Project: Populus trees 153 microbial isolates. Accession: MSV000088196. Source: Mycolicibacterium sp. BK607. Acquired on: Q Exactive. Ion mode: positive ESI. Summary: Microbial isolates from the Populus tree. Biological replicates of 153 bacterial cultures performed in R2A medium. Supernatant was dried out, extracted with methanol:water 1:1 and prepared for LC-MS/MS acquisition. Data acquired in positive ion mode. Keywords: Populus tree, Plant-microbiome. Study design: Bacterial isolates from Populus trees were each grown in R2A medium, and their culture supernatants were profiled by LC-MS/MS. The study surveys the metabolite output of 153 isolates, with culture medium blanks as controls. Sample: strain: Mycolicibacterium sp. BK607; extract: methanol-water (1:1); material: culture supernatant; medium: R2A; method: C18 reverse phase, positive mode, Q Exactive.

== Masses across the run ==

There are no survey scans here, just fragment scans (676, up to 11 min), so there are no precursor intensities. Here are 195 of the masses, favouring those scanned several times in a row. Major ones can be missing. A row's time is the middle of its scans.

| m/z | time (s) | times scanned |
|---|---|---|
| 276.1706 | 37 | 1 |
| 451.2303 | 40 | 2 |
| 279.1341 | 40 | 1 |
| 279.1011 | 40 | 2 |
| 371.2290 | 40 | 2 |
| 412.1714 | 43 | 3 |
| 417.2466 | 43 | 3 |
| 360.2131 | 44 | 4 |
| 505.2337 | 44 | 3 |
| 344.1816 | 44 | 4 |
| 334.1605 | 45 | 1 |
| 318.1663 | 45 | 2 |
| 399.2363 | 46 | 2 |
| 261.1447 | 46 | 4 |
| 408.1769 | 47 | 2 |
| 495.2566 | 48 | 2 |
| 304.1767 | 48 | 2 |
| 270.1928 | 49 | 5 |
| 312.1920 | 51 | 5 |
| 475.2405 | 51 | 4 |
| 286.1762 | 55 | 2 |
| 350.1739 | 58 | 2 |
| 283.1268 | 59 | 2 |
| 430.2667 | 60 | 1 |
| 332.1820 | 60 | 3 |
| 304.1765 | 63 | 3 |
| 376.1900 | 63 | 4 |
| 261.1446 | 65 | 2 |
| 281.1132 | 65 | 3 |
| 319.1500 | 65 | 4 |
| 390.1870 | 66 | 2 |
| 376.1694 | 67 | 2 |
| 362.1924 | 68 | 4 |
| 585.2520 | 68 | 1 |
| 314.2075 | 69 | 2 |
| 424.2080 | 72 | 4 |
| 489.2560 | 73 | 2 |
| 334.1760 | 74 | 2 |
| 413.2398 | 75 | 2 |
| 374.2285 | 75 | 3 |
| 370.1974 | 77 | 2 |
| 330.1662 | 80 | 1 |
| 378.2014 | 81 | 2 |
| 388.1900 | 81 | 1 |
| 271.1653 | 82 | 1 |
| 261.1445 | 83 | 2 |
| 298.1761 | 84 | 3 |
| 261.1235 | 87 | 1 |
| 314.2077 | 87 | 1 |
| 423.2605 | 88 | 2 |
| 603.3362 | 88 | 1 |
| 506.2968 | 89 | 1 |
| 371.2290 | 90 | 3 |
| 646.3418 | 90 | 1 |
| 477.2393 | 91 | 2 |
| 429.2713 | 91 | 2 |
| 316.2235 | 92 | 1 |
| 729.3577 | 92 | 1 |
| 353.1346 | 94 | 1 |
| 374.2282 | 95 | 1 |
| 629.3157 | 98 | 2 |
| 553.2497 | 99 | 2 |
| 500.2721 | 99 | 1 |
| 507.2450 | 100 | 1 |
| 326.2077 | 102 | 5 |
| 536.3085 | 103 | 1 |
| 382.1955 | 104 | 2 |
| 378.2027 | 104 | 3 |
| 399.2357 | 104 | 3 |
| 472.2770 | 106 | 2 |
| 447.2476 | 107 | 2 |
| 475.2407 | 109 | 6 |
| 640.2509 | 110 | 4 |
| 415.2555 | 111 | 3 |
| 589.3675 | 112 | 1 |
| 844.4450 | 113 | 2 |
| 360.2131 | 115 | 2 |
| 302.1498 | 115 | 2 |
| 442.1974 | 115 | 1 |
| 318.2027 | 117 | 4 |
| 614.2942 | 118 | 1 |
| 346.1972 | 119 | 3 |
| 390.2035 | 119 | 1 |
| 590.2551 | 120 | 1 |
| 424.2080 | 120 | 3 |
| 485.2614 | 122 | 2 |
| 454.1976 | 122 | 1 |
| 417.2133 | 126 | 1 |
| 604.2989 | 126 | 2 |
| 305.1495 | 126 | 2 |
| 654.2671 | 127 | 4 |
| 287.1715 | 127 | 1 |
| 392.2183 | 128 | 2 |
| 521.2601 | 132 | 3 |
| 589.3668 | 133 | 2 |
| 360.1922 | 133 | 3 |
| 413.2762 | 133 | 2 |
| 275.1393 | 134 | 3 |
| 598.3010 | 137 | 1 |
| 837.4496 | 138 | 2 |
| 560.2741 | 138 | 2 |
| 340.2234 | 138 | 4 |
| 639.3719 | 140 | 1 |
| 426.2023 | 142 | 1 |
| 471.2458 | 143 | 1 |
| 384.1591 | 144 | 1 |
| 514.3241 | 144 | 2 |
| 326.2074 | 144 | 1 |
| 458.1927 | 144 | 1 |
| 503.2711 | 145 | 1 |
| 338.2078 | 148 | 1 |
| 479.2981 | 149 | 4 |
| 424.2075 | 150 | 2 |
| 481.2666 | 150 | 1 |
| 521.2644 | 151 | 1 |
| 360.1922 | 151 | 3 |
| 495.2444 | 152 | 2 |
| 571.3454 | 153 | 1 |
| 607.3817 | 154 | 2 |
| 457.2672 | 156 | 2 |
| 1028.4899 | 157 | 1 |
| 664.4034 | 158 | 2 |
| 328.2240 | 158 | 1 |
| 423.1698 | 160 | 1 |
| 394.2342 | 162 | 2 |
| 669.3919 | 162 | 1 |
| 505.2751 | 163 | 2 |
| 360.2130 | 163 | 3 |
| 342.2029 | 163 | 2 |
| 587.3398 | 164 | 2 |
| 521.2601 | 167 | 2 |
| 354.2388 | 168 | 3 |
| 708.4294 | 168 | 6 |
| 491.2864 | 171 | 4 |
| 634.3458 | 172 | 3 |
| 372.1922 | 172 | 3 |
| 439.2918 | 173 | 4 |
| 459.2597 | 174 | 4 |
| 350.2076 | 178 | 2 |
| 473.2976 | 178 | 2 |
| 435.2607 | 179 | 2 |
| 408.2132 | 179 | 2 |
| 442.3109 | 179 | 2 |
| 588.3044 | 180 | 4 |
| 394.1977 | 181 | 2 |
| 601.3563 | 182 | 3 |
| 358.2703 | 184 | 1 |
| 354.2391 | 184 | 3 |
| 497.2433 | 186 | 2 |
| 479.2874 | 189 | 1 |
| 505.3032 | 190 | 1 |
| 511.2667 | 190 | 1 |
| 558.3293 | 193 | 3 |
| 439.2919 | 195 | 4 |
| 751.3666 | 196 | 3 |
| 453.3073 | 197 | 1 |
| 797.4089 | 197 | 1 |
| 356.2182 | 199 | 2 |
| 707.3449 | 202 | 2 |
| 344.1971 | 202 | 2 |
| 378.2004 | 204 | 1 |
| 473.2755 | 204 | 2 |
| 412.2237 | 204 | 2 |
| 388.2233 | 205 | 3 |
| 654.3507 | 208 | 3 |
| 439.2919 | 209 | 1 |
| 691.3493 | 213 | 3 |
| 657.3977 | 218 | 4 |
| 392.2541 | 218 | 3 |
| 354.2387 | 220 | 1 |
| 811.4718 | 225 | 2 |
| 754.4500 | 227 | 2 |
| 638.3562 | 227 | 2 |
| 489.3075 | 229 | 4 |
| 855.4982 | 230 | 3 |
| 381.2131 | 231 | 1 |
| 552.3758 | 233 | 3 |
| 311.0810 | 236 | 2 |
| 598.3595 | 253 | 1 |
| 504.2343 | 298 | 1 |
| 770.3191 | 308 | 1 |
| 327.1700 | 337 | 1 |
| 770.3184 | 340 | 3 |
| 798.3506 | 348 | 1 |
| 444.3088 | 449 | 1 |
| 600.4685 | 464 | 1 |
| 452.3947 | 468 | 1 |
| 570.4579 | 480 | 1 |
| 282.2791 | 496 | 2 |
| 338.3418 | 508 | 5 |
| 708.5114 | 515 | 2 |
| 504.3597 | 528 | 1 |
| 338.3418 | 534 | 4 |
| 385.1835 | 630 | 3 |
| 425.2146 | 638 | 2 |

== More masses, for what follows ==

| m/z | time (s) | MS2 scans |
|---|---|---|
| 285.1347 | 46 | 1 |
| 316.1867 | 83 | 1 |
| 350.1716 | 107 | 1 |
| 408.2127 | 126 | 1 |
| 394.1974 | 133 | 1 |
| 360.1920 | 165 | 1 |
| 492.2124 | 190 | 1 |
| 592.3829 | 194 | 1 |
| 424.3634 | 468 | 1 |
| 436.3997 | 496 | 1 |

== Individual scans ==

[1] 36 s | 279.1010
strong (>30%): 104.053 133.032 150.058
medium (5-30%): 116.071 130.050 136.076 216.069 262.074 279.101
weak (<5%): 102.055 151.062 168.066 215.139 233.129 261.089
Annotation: [M+H]+, C10H18N2O5S, CSCCC(NC(=O)CCC(N)C(=O)O)C(=O)O, gamma-Glutamylmethionine [level 2].
Fragment ions: m/z 279.101 precursor | m/z 262.074 C10H16NO5S+ | m/z 216.069 C9H14NO3S+ | m/z 168.066 C8H10NO3+ | m/z 150.058 C5H12NO2S+ | m/z 133.032 C5H9O2S+ | m/z 130.050 C5H8NO3+ | m/z 104.053 C4H10NS+ | m/z 102.055 C4H8NO2+

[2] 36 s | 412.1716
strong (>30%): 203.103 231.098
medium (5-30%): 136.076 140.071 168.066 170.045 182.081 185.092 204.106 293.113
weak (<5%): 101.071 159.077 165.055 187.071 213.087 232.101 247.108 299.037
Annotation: Tentatively Thr-Glu-Tyr, CC(O)C(N)C(=O)NC(CCC(=O)O)C(=O)NC(Cc1ccc(O)cc1)C(=O)O or a related isomer (C18H25N3O8, [M+H]+). (p = 0.52).
Fragment ions: m/z 293.113 C14H17N2O5+ | m/z 231.098 C9H15N2O5+ | m/z 203.103 C8H15N2O4+ | m/z 185.092 C8H13N2O3+ | m/z 182.081 C9H12NO3+ | m/z 170.045 C7H8NO4+ | m/z 168.066 C8H10NO3+ | m/z 165.055 C9H9O3+ | m/z 140.071 C7H10NO2+ | m/z 136.076 C8H10NO+
Structure candidates for C18H25N3O8 [M+H]+, most likely first: 25% Thr-Glu-Tyr, CC(O)C(N)C(=O)NC(CCC(=O)O)C(=O)NC(Cc1ccc(O)cc1)C(=O)O | 75% something else

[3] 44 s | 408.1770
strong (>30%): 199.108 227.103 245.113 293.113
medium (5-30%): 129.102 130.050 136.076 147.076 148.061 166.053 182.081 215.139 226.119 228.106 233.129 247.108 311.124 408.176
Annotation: Tentatively Pro-Glu-Tyr, O=C(O)CCC(NC(=O)C1CCCN1)C(=O)NC(Cc1ccc(O)cc1)C(=O)O or a related isomer (C19H25N3O7, [M+H]+). (p = 0.52).
Fragment ions: m/z 408.176 precursor | m/z 311.124 C14H19N2O6+ | m/z 293.113 C14H17N2O5+ | m/z 247.108 C13H15N2O3+ | m/z 245.113 C10H17N2O5+ | m/z 233.129 C13H17N2O2+ | m/z 227.103 C10H15N2O4+ | m/z 226.119 C10H16N3O3+ | m/z 215.139 C10H19N2O3+ | m/z 199.108 C9H15N2O3+ | m/z 182.081 C9H12NO3+ | m/z 148.061 C5H10NO4+ | m/z 147.076 C5H11N2O3+ | m/z 136.076 C8H10NO+ | m/z 130.050 C5H8NO3+
Structure candidates for C19H25N3O7 [M+H]+, most likely first: 30% Pro-Glu-Tyr, O=C(O)CCC(NC(=O)C1CCCN1)C(=O)NC(Cc1ccc(O)cc1)C(=O)O | 70% something else

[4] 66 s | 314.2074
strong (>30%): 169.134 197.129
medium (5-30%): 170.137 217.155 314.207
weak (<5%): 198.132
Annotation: [M+H]+ of C15H27N3O4; probably Pro-Val-Val, CC(C)C(NC(=O)C(NC(=O)C1CCCN1)C(C)C)C(=O)O or a near isomer. (p = 0.79). Class: Polypeptides.
Fragment ions: m/z 314.207 precursor | m/z 217.155 C10H21N2O3+ | m/z 197.129 C10H17N2O2+ | m/z 169.134 C9H17N2O+

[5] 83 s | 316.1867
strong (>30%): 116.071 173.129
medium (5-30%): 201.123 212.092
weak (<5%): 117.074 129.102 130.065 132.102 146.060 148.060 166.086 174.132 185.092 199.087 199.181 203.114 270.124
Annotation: Tentatively Leu-Ser-Pro, CC(C)CC(N)C(=O)NC(CO)C(=O)N1CCCC1C(=O)O or a related isomer (C14H25N3O5, [M+H]+). (p = 0.51). Class: Carboxylic acids and derivatives.
Fragment ions: m/z 212.092 C10H14NO4+ | m/z 201.123 C9H17N2O3+ | m/z 199.181 C11H23N2O+ | m/z 173.129 C8H17N2O2+ | m/z 166.086 C9H12NO2+ | m/z 146.060 C9H8NO+ | m/z 116.071 C5H10NO2+

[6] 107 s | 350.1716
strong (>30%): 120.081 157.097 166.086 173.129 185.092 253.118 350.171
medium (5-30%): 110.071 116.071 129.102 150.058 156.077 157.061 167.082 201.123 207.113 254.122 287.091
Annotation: Tentatively Pro-Ser-Phe, O=C(O)C(Cc1ccccc1)NC(=O)C(CO)NC(=O)C1CCCN1 or a related isomer (C17H23N3O5, [M+H]+). (p = 0.52). Class: Polypeptides.
Fragment ions: m/z 350.171 precursor | m/z 253.118 C12H17N2O4+ | m/z 207.113 C11H15N2O2+ | m/z 201.123 C9H17N2O3+ | m/z 185.092 C8H13N2O3+ | m/z 173.129 C8H17N2O2+ | m/z 167.082 C8H11N2O2+ | m/z 166.086 C9H12NO2+ | m/z 157.097 C7H13N2O2+ | m/z 157.061 C6H9N2O3+ | m/z 156.077 C6H10N3O2+ | m/z 116.071 C5H10NO2+ | m/z 110.071 C5H8N3+
Structure candidates for C17H23N3O5 [M+H]+, most likely first: 35% Pro-Ser-Phe, O=C(O)C(Cc1ccccc1)NC(=O)C(CO)NC(=O)C1CCCN1 | 65% something else

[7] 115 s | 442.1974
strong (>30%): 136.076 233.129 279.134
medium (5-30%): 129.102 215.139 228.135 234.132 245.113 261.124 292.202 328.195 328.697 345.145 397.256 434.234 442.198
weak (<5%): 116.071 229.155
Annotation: Tentatively Pro-Tyr-Tyr, O=C(O)C(Cc1ccc(O)cc1)NC(=O)C(Cc1ccc(O)cc1)NC(=O)C1CCCN1 or a related isomer (C23H27N3O6, [M+H]+). (p = 0.52). Class: Polypeptides.
Fragment ions: m/z 442.198 precursor | m/z 345.145 C18H21N2O5+ | m/z 279.134 C14H19N2O4+ | m/z 261.124 C14H17N2O3+ | m/z 245.113 C10H17N2O5+ | m/z 233.129 C13H17N2O2+ | m/z 229.155 C11H21N2O3+ | m/z 228.135 C10H18N3O3+ | m/z 215.139 C10H19N2O3+ | m/z 136.076 C8H10NO+ | m/z 116.071 C5H10NO2+
Structure candidates for C23H27N3O6 [M+H]+, most likely first: 38% Pro-Tyr-Tyr, O=C(O)C(Cc1ccc(O)cc1)NC(=O)C(Cc1ccc(O)cc1)NC(=O)C1CCCN1 | 62% something else

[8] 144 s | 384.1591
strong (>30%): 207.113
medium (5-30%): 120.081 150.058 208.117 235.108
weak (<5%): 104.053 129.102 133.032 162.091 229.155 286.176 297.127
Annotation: [M+H]+ of C17H25N3O5S; probably Ser-Phe-Met, CSCCC(NC(=O)C(Cc1ccccc1)NC(=O)C(N)CO)C(=O)O or a near isomer. (p = 0.72). Class: Polypeptides.
Fragment ions: m/z 235.108 C12H15N2O3+ | m/z 207.113 C11H15N2O2+ | m/z 162.091 C10H12NO+ | m/z 150.058 C5H12NO2S+

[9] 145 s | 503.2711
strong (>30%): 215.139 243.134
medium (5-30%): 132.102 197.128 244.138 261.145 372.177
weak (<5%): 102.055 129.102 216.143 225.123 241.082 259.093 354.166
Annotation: Tentatively CC(C)CC(N)C(=O)NC(CCC(=O)O)C(=O)NC(CCC(=O)O)C(=O)NC(CC(C)C)C(=O)O or a related isomer (C22H38N4O9, [M+H]+). (p = 0.51).
Fragment ions: m/z 372.177 C16H26N3O7+ | m/z 261.145 C11H21N2O5+ | m/z 243.134 C11H19N2O4+ | m/z 215.139 C10H19N2O3+ | m/z 197.128 C10H17N2O2+ | m/z 132.102 C6H14NO2+
Structure candidates for C22H38N4O9 [M+H]+, most likely first: 16% CC(C)CC(N)C(=O)NC(CCC(=O)O)C(=O)NC(CCC(=O)O)C(=O)NC(CC(C)C)C(=O)O | 84% something else

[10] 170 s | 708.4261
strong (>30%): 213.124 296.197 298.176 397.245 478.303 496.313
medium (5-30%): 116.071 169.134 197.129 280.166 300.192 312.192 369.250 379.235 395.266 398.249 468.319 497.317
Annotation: [M+H]+ of C34H57N7O9; probably CC(C)C(NC(=O)C(NC(=O)C1CCCN1C(=O)C(N)C(C)O)C(C)C)C(=O)NC(C(=O)N1CCCC1C(=O)N1CCCC1C(=O)O)C(C)C or a near isomer. (p = 0.80).
Fragment ions: m/z 496.313 C24H42N5O6+ | m/z 379.235 C19H31N4O4+ | m/z 300.192 C14H26N3O4+ | m/z 298.176 C14H24N3O4+ | m/z 296.197 C15H26N3O3+ | m/z 280.166 C14H22N3O3+ | m/z 213.124 C10H17N2O3+ | m/z 197.129 C10H17N2O2+ | m/z 169.134 C9H17N2O+ | m/z 116.071 C5H10NO2+

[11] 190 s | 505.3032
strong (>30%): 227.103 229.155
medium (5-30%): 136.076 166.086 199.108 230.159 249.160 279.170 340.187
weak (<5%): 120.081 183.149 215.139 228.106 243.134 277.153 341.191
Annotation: Tentatively Neuromedin N (1-4), CCC(C)C(N)C(=O)N1CCCC1C(=O)NC(Cc1ccc(O)cc1)C(=O)NC(C(=O)O)C(C)CC or a related isomer (C26H40N4O6, [M+H]+). (p = 0.53). Class: Polypeptides.
Fragment ions: m/z 340.187 C16H26N3O5+ | m/z 279.170 C15H23N2O3+ | m/z 249.160 C14H21N2O2+ | m/z 229.155 C11H21N2O3+ | m/z 227.103 C10H15N2O4+ | m/z 199.108 C9H15N2O3+ | m/z 166.086 C9H12NO2+ | m/z 136.076 C8H10NO+

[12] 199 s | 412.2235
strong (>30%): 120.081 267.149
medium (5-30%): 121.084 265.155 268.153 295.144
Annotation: [M+H]+ of C23H29N3O4; probably Phe-Phe-Val, CC(C)C(NC(=O)C(Cc1ccccc1)NC(=O)C(N)Cc1ccccc1)C(=O)O or a near isomer. (p = 0.73).
Fragment ions: m/z 295.144 C18H19N2O2+ | m/z 267.149 C17H19N2O+ | m/z 265.155 C14H21N2O3+

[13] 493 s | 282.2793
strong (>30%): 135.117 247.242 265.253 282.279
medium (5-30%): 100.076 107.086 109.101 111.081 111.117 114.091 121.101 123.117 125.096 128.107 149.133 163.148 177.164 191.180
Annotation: A weak lead: FA 18:1 amide, C18H35NO, [M+H]+. (p = 0.52).
Fragment ions: m/z 282.279 precursor | m/z 265.253 C18H33O+ | m/z 247.242 C18H31+ | m/z 149.133 C11H17+ | m/z 135.117 C10H15+ | m/z 128.107 C7H14NO+ | m/z 125.096 C8H13O+ | m/z 123.117 C9H15+ | m/z 121.101 C9H13+ | m/z 114.091 C6H12NO+ | m/z 111.117 C8H15+ | m/z 111.081 C7H11O+ | m/z 109.101 C8H13+ | m/z 107.086 C8H11+ | m/z 100.076 C5H10NO+

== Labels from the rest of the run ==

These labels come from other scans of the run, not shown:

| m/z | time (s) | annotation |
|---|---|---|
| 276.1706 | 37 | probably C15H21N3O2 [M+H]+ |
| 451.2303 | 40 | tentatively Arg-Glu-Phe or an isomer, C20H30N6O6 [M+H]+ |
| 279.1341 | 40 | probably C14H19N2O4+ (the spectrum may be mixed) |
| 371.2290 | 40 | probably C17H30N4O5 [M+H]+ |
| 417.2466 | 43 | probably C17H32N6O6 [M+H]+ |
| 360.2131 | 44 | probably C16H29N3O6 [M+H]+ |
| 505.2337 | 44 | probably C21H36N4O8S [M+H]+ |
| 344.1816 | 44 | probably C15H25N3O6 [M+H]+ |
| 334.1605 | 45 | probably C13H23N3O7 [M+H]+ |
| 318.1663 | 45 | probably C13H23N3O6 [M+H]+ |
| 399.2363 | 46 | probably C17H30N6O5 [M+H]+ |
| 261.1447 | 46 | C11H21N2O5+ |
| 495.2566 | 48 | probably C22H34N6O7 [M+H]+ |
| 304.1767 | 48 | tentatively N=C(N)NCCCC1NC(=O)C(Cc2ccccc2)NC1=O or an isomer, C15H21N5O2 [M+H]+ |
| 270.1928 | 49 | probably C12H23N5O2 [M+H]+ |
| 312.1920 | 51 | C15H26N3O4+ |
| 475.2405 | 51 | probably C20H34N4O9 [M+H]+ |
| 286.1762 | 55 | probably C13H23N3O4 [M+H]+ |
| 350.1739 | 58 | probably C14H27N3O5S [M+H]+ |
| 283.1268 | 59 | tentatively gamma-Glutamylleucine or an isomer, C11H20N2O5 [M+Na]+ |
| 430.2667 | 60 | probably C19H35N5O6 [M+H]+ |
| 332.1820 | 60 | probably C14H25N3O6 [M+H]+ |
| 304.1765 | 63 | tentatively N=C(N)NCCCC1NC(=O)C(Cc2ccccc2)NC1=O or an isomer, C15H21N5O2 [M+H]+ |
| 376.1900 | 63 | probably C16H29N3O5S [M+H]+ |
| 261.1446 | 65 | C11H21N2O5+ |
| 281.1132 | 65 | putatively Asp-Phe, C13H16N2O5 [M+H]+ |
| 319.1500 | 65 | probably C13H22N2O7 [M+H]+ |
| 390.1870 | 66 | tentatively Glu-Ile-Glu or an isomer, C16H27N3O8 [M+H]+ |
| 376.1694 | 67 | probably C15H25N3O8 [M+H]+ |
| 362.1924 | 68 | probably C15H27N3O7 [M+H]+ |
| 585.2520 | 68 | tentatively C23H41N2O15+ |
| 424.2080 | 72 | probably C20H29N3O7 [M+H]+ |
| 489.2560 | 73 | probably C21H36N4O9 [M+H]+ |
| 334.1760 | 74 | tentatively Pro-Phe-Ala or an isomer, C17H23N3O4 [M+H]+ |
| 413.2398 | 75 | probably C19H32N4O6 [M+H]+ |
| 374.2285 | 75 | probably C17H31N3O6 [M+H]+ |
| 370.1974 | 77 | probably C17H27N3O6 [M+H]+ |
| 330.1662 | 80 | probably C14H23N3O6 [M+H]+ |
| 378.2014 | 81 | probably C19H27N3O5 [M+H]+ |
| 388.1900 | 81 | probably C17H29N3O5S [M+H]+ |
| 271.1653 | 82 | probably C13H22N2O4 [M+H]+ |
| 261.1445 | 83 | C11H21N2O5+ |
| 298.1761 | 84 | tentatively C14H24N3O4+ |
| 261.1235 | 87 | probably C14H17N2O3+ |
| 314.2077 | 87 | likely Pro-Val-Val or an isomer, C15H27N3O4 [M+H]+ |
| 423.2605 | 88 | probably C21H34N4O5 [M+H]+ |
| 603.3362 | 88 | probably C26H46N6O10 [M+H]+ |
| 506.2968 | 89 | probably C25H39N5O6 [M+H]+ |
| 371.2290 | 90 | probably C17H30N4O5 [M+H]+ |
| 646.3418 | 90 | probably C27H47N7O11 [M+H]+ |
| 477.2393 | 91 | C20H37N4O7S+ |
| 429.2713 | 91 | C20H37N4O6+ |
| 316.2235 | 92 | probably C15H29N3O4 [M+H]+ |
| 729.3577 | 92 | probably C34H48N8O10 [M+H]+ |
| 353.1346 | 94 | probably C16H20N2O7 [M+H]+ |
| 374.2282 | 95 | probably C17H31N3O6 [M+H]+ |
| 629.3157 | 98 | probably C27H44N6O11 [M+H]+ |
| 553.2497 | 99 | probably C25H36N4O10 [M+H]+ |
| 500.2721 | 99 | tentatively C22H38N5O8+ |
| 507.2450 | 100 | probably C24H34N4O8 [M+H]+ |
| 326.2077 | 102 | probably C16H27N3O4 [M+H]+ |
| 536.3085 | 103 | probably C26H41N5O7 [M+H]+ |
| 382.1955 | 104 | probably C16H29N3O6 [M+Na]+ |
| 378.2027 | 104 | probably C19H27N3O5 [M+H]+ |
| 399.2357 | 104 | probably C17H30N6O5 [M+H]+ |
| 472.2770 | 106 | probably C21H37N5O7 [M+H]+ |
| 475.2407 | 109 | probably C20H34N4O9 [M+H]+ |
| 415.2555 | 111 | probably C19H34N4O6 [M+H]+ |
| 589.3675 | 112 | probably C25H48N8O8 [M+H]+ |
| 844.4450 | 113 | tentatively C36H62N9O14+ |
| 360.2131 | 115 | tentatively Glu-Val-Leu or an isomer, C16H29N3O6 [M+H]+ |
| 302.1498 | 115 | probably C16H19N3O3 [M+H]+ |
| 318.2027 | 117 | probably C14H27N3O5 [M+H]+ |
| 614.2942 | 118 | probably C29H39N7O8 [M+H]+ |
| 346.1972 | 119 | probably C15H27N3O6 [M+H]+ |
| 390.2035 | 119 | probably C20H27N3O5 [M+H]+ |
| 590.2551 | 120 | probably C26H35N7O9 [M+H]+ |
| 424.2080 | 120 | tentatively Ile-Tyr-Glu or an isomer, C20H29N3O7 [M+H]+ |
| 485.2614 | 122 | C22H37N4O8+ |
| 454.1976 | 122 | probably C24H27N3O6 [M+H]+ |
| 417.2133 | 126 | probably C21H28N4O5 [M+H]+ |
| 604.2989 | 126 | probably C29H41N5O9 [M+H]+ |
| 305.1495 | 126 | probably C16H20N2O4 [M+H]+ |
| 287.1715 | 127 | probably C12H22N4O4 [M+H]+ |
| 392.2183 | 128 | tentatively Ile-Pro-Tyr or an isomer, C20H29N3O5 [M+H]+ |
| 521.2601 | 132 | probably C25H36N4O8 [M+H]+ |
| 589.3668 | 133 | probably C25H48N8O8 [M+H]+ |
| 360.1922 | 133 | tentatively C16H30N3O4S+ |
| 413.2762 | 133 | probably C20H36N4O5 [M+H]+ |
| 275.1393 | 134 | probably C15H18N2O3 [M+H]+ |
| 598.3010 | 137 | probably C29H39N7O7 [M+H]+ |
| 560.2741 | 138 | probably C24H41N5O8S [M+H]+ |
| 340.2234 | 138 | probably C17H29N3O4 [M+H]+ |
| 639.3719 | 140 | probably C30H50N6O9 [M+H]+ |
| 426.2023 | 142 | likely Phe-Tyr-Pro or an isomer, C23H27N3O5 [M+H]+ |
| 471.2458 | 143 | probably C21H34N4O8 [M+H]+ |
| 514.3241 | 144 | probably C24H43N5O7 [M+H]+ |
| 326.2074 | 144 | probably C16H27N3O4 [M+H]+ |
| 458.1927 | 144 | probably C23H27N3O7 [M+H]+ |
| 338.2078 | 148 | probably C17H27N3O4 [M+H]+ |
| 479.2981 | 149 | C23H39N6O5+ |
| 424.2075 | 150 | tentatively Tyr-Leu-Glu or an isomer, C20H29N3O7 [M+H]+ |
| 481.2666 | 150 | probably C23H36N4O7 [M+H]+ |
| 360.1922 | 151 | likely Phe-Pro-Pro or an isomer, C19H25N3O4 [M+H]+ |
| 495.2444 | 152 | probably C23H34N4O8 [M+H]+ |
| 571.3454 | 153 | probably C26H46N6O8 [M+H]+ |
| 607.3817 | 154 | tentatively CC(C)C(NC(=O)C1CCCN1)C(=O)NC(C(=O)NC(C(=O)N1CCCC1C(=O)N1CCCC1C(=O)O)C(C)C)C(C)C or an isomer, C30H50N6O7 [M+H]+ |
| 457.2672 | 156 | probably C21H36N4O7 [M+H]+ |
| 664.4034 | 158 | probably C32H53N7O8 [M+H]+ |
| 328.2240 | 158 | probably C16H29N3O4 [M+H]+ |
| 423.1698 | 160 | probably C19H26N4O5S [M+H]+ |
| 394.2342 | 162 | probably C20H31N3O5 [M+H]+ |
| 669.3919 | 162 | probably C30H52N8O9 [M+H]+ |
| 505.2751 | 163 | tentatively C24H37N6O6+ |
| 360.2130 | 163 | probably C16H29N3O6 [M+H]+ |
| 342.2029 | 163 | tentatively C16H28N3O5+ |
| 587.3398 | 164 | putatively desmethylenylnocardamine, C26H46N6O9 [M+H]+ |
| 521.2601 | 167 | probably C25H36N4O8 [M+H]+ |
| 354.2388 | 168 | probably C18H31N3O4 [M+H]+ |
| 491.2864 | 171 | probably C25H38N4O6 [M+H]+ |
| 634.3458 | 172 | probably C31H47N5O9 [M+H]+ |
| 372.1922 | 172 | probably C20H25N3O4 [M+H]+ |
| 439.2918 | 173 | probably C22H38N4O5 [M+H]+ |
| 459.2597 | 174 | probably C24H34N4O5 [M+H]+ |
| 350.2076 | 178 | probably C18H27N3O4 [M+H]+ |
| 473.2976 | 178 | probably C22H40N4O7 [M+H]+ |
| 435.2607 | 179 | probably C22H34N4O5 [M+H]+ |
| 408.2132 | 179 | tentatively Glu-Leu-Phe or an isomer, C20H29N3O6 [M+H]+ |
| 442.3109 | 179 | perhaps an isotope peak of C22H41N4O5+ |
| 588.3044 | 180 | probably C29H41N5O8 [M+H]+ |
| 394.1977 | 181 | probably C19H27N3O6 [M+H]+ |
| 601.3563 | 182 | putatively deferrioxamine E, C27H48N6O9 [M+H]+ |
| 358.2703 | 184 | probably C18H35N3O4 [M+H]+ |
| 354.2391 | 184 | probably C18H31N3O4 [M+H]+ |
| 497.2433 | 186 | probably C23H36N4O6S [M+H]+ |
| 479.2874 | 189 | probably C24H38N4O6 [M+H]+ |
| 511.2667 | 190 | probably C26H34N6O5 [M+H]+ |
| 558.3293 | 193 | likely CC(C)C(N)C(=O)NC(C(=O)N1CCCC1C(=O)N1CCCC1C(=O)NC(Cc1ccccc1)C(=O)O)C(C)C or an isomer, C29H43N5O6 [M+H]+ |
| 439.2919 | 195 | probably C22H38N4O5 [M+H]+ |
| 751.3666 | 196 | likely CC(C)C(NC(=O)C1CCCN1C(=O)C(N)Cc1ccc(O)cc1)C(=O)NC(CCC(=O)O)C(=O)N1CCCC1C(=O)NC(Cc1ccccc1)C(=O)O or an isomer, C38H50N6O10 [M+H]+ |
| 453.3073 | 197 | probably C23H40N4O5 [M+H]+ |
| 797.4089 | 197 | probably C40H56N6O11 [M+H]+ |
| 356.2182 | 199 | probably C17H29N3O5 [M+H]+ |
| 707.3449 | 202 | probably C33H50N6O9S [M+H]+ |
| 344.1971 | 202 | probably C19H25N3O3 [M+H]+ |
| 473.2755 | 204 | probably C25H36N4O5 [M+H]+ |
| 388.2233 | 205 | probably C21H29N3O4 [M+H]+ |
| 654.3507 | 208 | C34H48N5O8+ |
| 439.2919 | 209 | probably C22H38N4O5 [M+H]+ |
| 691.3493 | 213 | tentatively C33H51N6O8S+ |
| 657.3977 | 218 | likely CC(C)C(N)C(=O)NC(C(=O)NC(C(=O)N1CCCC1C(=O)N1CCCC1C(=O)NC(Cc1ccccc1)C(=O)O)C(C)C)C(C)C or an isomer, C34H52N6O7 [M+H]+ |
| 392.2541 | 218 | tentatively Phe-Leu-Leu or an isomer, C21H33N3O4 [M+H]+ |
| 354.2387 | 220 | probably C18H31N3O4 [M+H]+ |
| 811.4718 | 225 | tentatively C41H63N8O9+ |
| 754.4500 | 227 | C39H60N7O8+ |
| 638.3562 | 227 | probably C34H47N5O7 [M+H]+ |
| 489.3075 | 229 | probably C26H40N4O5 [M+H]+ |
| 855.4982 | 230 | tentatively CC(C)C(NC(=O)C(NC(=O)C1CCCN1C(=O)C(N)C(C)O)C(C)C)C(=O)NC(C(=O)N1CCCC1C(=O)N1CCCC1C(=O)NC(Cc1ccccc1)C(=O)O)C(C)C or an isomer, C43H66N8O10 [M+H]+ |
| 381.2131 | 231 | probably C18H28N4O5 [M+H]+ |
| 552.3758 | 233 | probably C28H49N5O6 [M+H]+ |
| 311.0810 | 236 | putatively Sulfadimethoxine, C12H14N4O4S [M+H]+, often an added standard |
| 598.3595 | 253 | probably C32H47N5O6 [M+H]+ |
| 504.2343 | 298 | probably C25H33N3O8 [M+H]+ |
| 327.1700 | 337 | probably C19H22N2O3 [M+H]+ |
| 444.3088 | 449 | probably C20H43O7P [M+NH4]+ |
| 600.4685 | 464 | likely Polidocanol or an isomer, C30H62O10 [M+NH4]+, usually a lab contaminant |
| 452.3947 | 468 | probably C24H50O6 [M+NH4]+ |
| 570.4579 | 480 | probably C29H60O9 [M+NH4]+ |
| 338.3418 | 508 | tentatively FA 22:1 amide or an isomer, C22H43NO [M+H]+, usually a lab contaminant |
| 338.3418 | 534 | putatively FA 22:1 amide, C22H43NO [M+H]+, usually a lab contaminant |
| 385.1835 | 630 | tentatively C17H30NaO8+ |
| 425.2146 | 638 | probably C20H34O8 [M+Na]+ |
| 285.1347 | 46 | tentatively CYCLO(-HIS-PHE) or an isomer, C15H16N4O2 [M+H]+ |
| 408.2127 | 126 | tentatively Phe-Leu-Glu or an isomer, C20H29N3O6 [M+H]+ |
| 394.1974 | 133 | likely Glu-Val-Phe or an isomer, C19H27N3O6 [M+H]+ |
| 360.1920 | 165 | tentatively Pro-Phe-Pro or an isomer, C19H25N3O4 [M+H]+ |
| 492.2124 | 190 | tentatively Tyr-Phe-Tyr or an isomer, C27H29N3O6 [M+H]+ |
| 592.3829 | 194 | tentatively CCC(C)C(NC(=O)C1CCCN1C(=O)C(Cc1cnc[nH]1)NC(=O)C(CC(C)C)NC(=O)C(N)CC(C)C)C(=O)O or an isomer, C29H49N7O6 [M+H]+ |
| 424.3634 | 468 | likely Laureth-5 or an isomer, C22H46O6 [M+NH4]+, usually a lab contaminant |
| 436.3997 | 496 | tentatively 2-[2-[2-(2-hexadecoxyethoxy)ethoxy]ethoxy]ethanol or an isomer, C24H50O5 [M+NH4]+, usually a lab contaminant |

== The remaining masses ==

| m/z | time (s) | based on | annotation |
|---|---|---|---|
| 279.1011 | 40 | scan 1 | putatively gamma-Glutamylmethionine, C10H18N2O5S [M+H]+ |
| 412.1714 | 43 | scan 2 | tentatively Thr-Glu-Tyr or an isomer, C18H25N3O8 [M+H]+ |
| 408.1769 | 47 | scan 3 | tentatively Pro-Glu-Tyr or an isomer, C19H25N3O7 [M+H]+ |
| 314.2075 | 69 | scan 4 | likely Pro-Val-Val or an isomer, C15H27N3O4 [M+H]+ |
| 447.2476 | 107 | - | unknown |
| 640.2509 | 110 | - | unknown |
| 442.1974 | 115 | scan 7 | tentatively Pro-Tyr-Tyr or an isomer, C23H27N3O6 [M+H]+ |
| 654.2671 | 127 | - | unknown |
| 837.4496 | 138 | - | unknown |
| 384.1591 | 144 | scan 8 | likely Ser-Phe-Met or an isomer, C17H25N3O5S [M+H]+ |
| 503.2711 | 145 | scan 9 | tentatively CC(C)CC(N)C(=O)NC(CCC(=O)O)C(=O)NC(CCC(=O)O)C(=O)NC(CC(C)C)C(=O)O or an isomer, C22H38N4O9 [M+H]+ |
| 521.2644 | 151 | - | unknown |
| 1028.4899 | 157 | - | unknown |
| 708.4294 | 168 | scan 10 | likely CC(C)C(NC(=O)C(NC(=O)C1CCCN1C(=O)C(N)C(C)O)C(C)C)C(=O)NC(C(=O)N1CCCC1C(=O)N1CCCC1C(=O)O)C(C)C or an isomer, C34H57N7O9 [M+H]+ |
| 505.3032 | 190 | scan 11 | tentatively Neuromedin N (1-4) or an isomer, C26H40N4O6 [M+H]+ |
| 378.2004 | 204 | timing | probably [M+Na]+ of the molecule that gives 356.2182 (C17H29N3O5) |
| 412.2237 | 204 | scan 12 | likely Phe-Phe-Val or an isomer, C23H29N3O4 [M+H]+ |
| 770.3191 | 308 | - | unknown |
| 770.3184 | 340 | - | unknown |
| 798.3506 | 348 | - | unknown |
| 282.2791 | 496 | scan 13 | tentatively FA 18:1 amide, C18H35NO [M+H]+, usually a lab contaminant |
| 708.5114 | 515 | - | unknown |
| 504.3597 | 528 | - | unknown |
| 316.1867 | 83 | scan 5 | tentatively Leu-Ser-Pro or an isomer, C14H25N3O5 [M+H]+ |
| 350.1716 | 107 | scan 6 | tentatively Pro-Ser-Phe or an isomer, C17H23N3O5 [M+H]+ |

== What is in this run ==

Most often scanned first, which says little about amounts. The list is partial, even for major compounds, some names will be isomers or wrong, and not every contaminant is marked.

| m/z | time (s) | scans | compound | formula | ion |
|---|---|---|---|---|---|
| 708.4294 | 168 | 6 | likely CC(C)C(NC(=O)C(NC(=O)C1CCCN1C(=O)C(N)C(C)O)C(C)C)C(=O)NC(C(=O)N1CCCC1C(=O)N1CCCC1C(=O)O)C(C)C or an isomer | C34H57N7O9 | [M+H]+ |
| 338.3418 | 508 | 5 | tentatively FA 22:1 amide or an isomer, usually a lab contaminant | C22H43NO | [M+H]+ |
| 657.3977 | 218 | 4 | likely CC(C)C(N)C(=O)NC(C(=O)NC(C(=O)N1CCCC1C(=O)N1CCCC1C(=O)NC(Cc1ccccc1)C(=O)O)C(C)C)C(C)C or an isomer | C34H52N6O7 | [M+H]+ |
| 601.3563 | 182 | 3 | putatively deferrioxamine E | C27H48N6O9 | [M+H]+ |
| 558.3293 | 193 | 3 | likely CC(C)C(N)C(=O)NC(C(=O)N1CCCC1C(=O)N1CCCC1C(=O)NC(Cc1ccccc1)C(=O)O)C(C)C or an isomer | C29H43N5O6 | [M+H]+ |
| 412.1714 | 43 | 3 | tentatively Thr-Glu-Tyr or an isomer | C18H25N3O8 | [M+H]+ |
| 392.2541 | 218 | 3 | tentatively Phe-Leu-Leu or an isomer | C21H33N3O4 | [M+H]+ |
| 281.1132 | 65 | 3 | putatively Asp-Phe | C13H16N2O5 | [M+H]+ |
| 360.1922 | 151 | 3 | likely Phe-Pro-Pro or an isomer | C19H25N3O4 | [M+H]+ |
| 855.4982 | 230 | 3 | tentatively CC(C)C(NC(=O)C(NC(=O)C1CCCN1C(=O)C(N)C(C)O)C(C)C)C(=O)NC(C(=O)N1CCCC1C(=O)N1CCCC1C(=O)NC(Cc1ccccc1)C(=O)O)C(C)C or an isomer | C43H66N8O10 | [M+H]+ |
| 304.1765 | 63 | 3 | tentatively N=C(N)NCCCC1NC(=O)C(Cc2ccccc2)NC1=O or an isomer | C15H21N5O2 | [M+H]+ |
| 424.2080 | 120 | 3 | tentatively Ile-Tyr-Glu or an isomer | C20H29N3O7 | [M+H]+ |
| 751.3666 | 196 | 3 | likely CC(C)C(NC(=O)C1CCCN1C(=O)C(N)Cc1ccc(O)cc1)C(=O)NC(CCC(=O)O)C(=O)N1CCCC1C(=O)NC(Cc1ccccc1)C(=O)O or an isomer | C38H50N6O10 | [M+H]+ |
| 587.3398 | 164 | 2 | putatively desmethylenylnocardamine | C26H46N6O9 | [M+H]+ |
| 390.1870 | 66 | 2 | tentatively Glu-Ile-Glu or an isomer | C16H27N3O8 | [M+H]+ |
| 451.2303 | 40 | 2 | tentatively Arg-Glu-Phe or an isomer | C20H30N6O6 | [M+H]+ |
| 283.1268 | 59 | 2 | tentatively gamma-Glutamylleucine or an isomer | C11H20N2O5 | [M+Na]+ |
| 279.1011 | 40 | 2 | putatively gamma-Glutamylmethionine | C10H18N2O5S | [M+H]+ |
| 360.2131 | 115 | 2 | tentatively Glu-Val-Leu or an isomer | C16H29N3O6 | [M+H]+ |
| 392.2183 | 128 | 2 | tentatively Ile-Pro-Tyr or an isomer | C20H29N3O5 | [M+H]+ |
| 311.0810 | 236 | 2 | putatively Sulfadimethoxine, often an added standard | C12H14N4O4S | [M+H]+ |
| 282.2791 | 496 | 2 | tentatively FA 18:1 amide, usually a lab contaminant | C18H35NO | [M+H]+ |
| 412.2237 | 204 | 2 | likely Phe-Phe-Val or an isomer | C23H29N3O4 | [M+H]+ |
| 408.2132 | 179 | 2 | tentatively Glu-Leu-Phe or an isomer | C20H29N3O6 | [M+H]+ |
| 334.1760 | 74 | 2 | tentatively Pro-Phe-Ala or an isomer | C17H23N3O4 | [M+H]+ |
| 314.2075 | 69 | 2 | likely Pro-Val-Val or an isomer | C15H27N3O4 | [M+H]+ |
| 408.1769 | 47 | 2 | tentatively Pro-Glu-Tyr or an isomer | C19H25N3O7 | [M+H]+ |
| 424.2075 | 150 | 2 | tentatively Tyr-Leu-Glu or an isomer | C20H29N3O7 | [M+H]+ |
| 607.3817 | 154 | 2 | tentatively CC(C)C(NC(=O)C1CCCN1)C(=O)NC(C(=O)NC(C(=O)N1CCCC1C(=O)N1CCCC1C(=O)O)C(C)C)C(C)C or an isomer | C30H50N6O7 | [M+H]+ |
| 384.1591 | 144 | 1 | likely Ser-Phe-Met or an isomer | C17H25N3O5S | [M+H]+ |
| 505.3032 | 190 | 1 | tentatively Neuromedin N (1-4) or an isomer | C26H40N4O6 | [M+H]+ |
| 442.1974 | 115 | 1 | tentatively Pro-Tyr-Tyr or an isomer | C23H27N3O6 | [M+H]+ |
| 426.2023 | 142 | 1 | likely Phe-Tyr-Pro or an isomer | C23H27N3O5 | [M+H]+ |
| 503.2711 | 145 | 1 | tentatively CC(C)CC(N)C(=O)NC(CCC(=O)O)C(=O)NC(CCC(=O)O)C(=O)NC(CC(C)C)C(=O)O or an isomer | C22H38N4O9 | [M+H]+ |
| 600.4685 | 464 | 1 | likely Polidocanol or an isomer, usually a lab contaminant | C30H62O10 | [M+NH4]+ |
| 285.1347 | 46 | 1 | tentatively CYCLO(-HIS-PHE) or an isomer | C15H16N4O2 | [M+H]+ |
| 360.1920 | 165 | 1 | tentatively Pro-Phe-Pro or an isomer | C19H25N3O4 | [M+H]+ |
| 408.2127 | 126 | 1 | tentatively Phe-Leu-Glu or an isomer | C20H29N3O6 | [M+H]+ |
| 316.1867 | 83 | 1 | tentatively Leu-Ser-Pro or an isomer | C14H25N3O5 | [M+H]+ |
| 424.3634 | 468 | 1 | likely Laureth-5 or an isomer, usually a lab contaminant | C22H46O6 | [M+NH4]+ |
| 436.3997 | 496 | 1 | tentatively 2-[2-[2-(2-hexadecoxyethoxy)ethoxy]ethoxy]ethanol or an isomer, usually a lab contaminant | C24H50O5 | [M+NH4]+ |
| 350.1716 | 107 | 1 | tentatively Pro-Ser-Phe or an isomer | C17H23N3O5 | [M+H]+ |
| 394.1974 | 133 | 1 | likely Glu-Val-Phe or an isomer | C19H27N3O6 | [M+H]+ |
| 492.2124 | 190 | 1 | tentatively Tyr-Phe-Tyr or an isomer | C27H29N3O6 | [M+H]+ |
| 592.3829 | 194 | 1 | tentatively CCC(C)C(NC(=O)C1CCCN1C(=O)C(Cc1cnc[nH]1)NC(=O)C(CC(C)C)NC(=O)C(N)CC(C)C)C(=O)O or an isomer | C29H49N7O6 | [M+H]+ |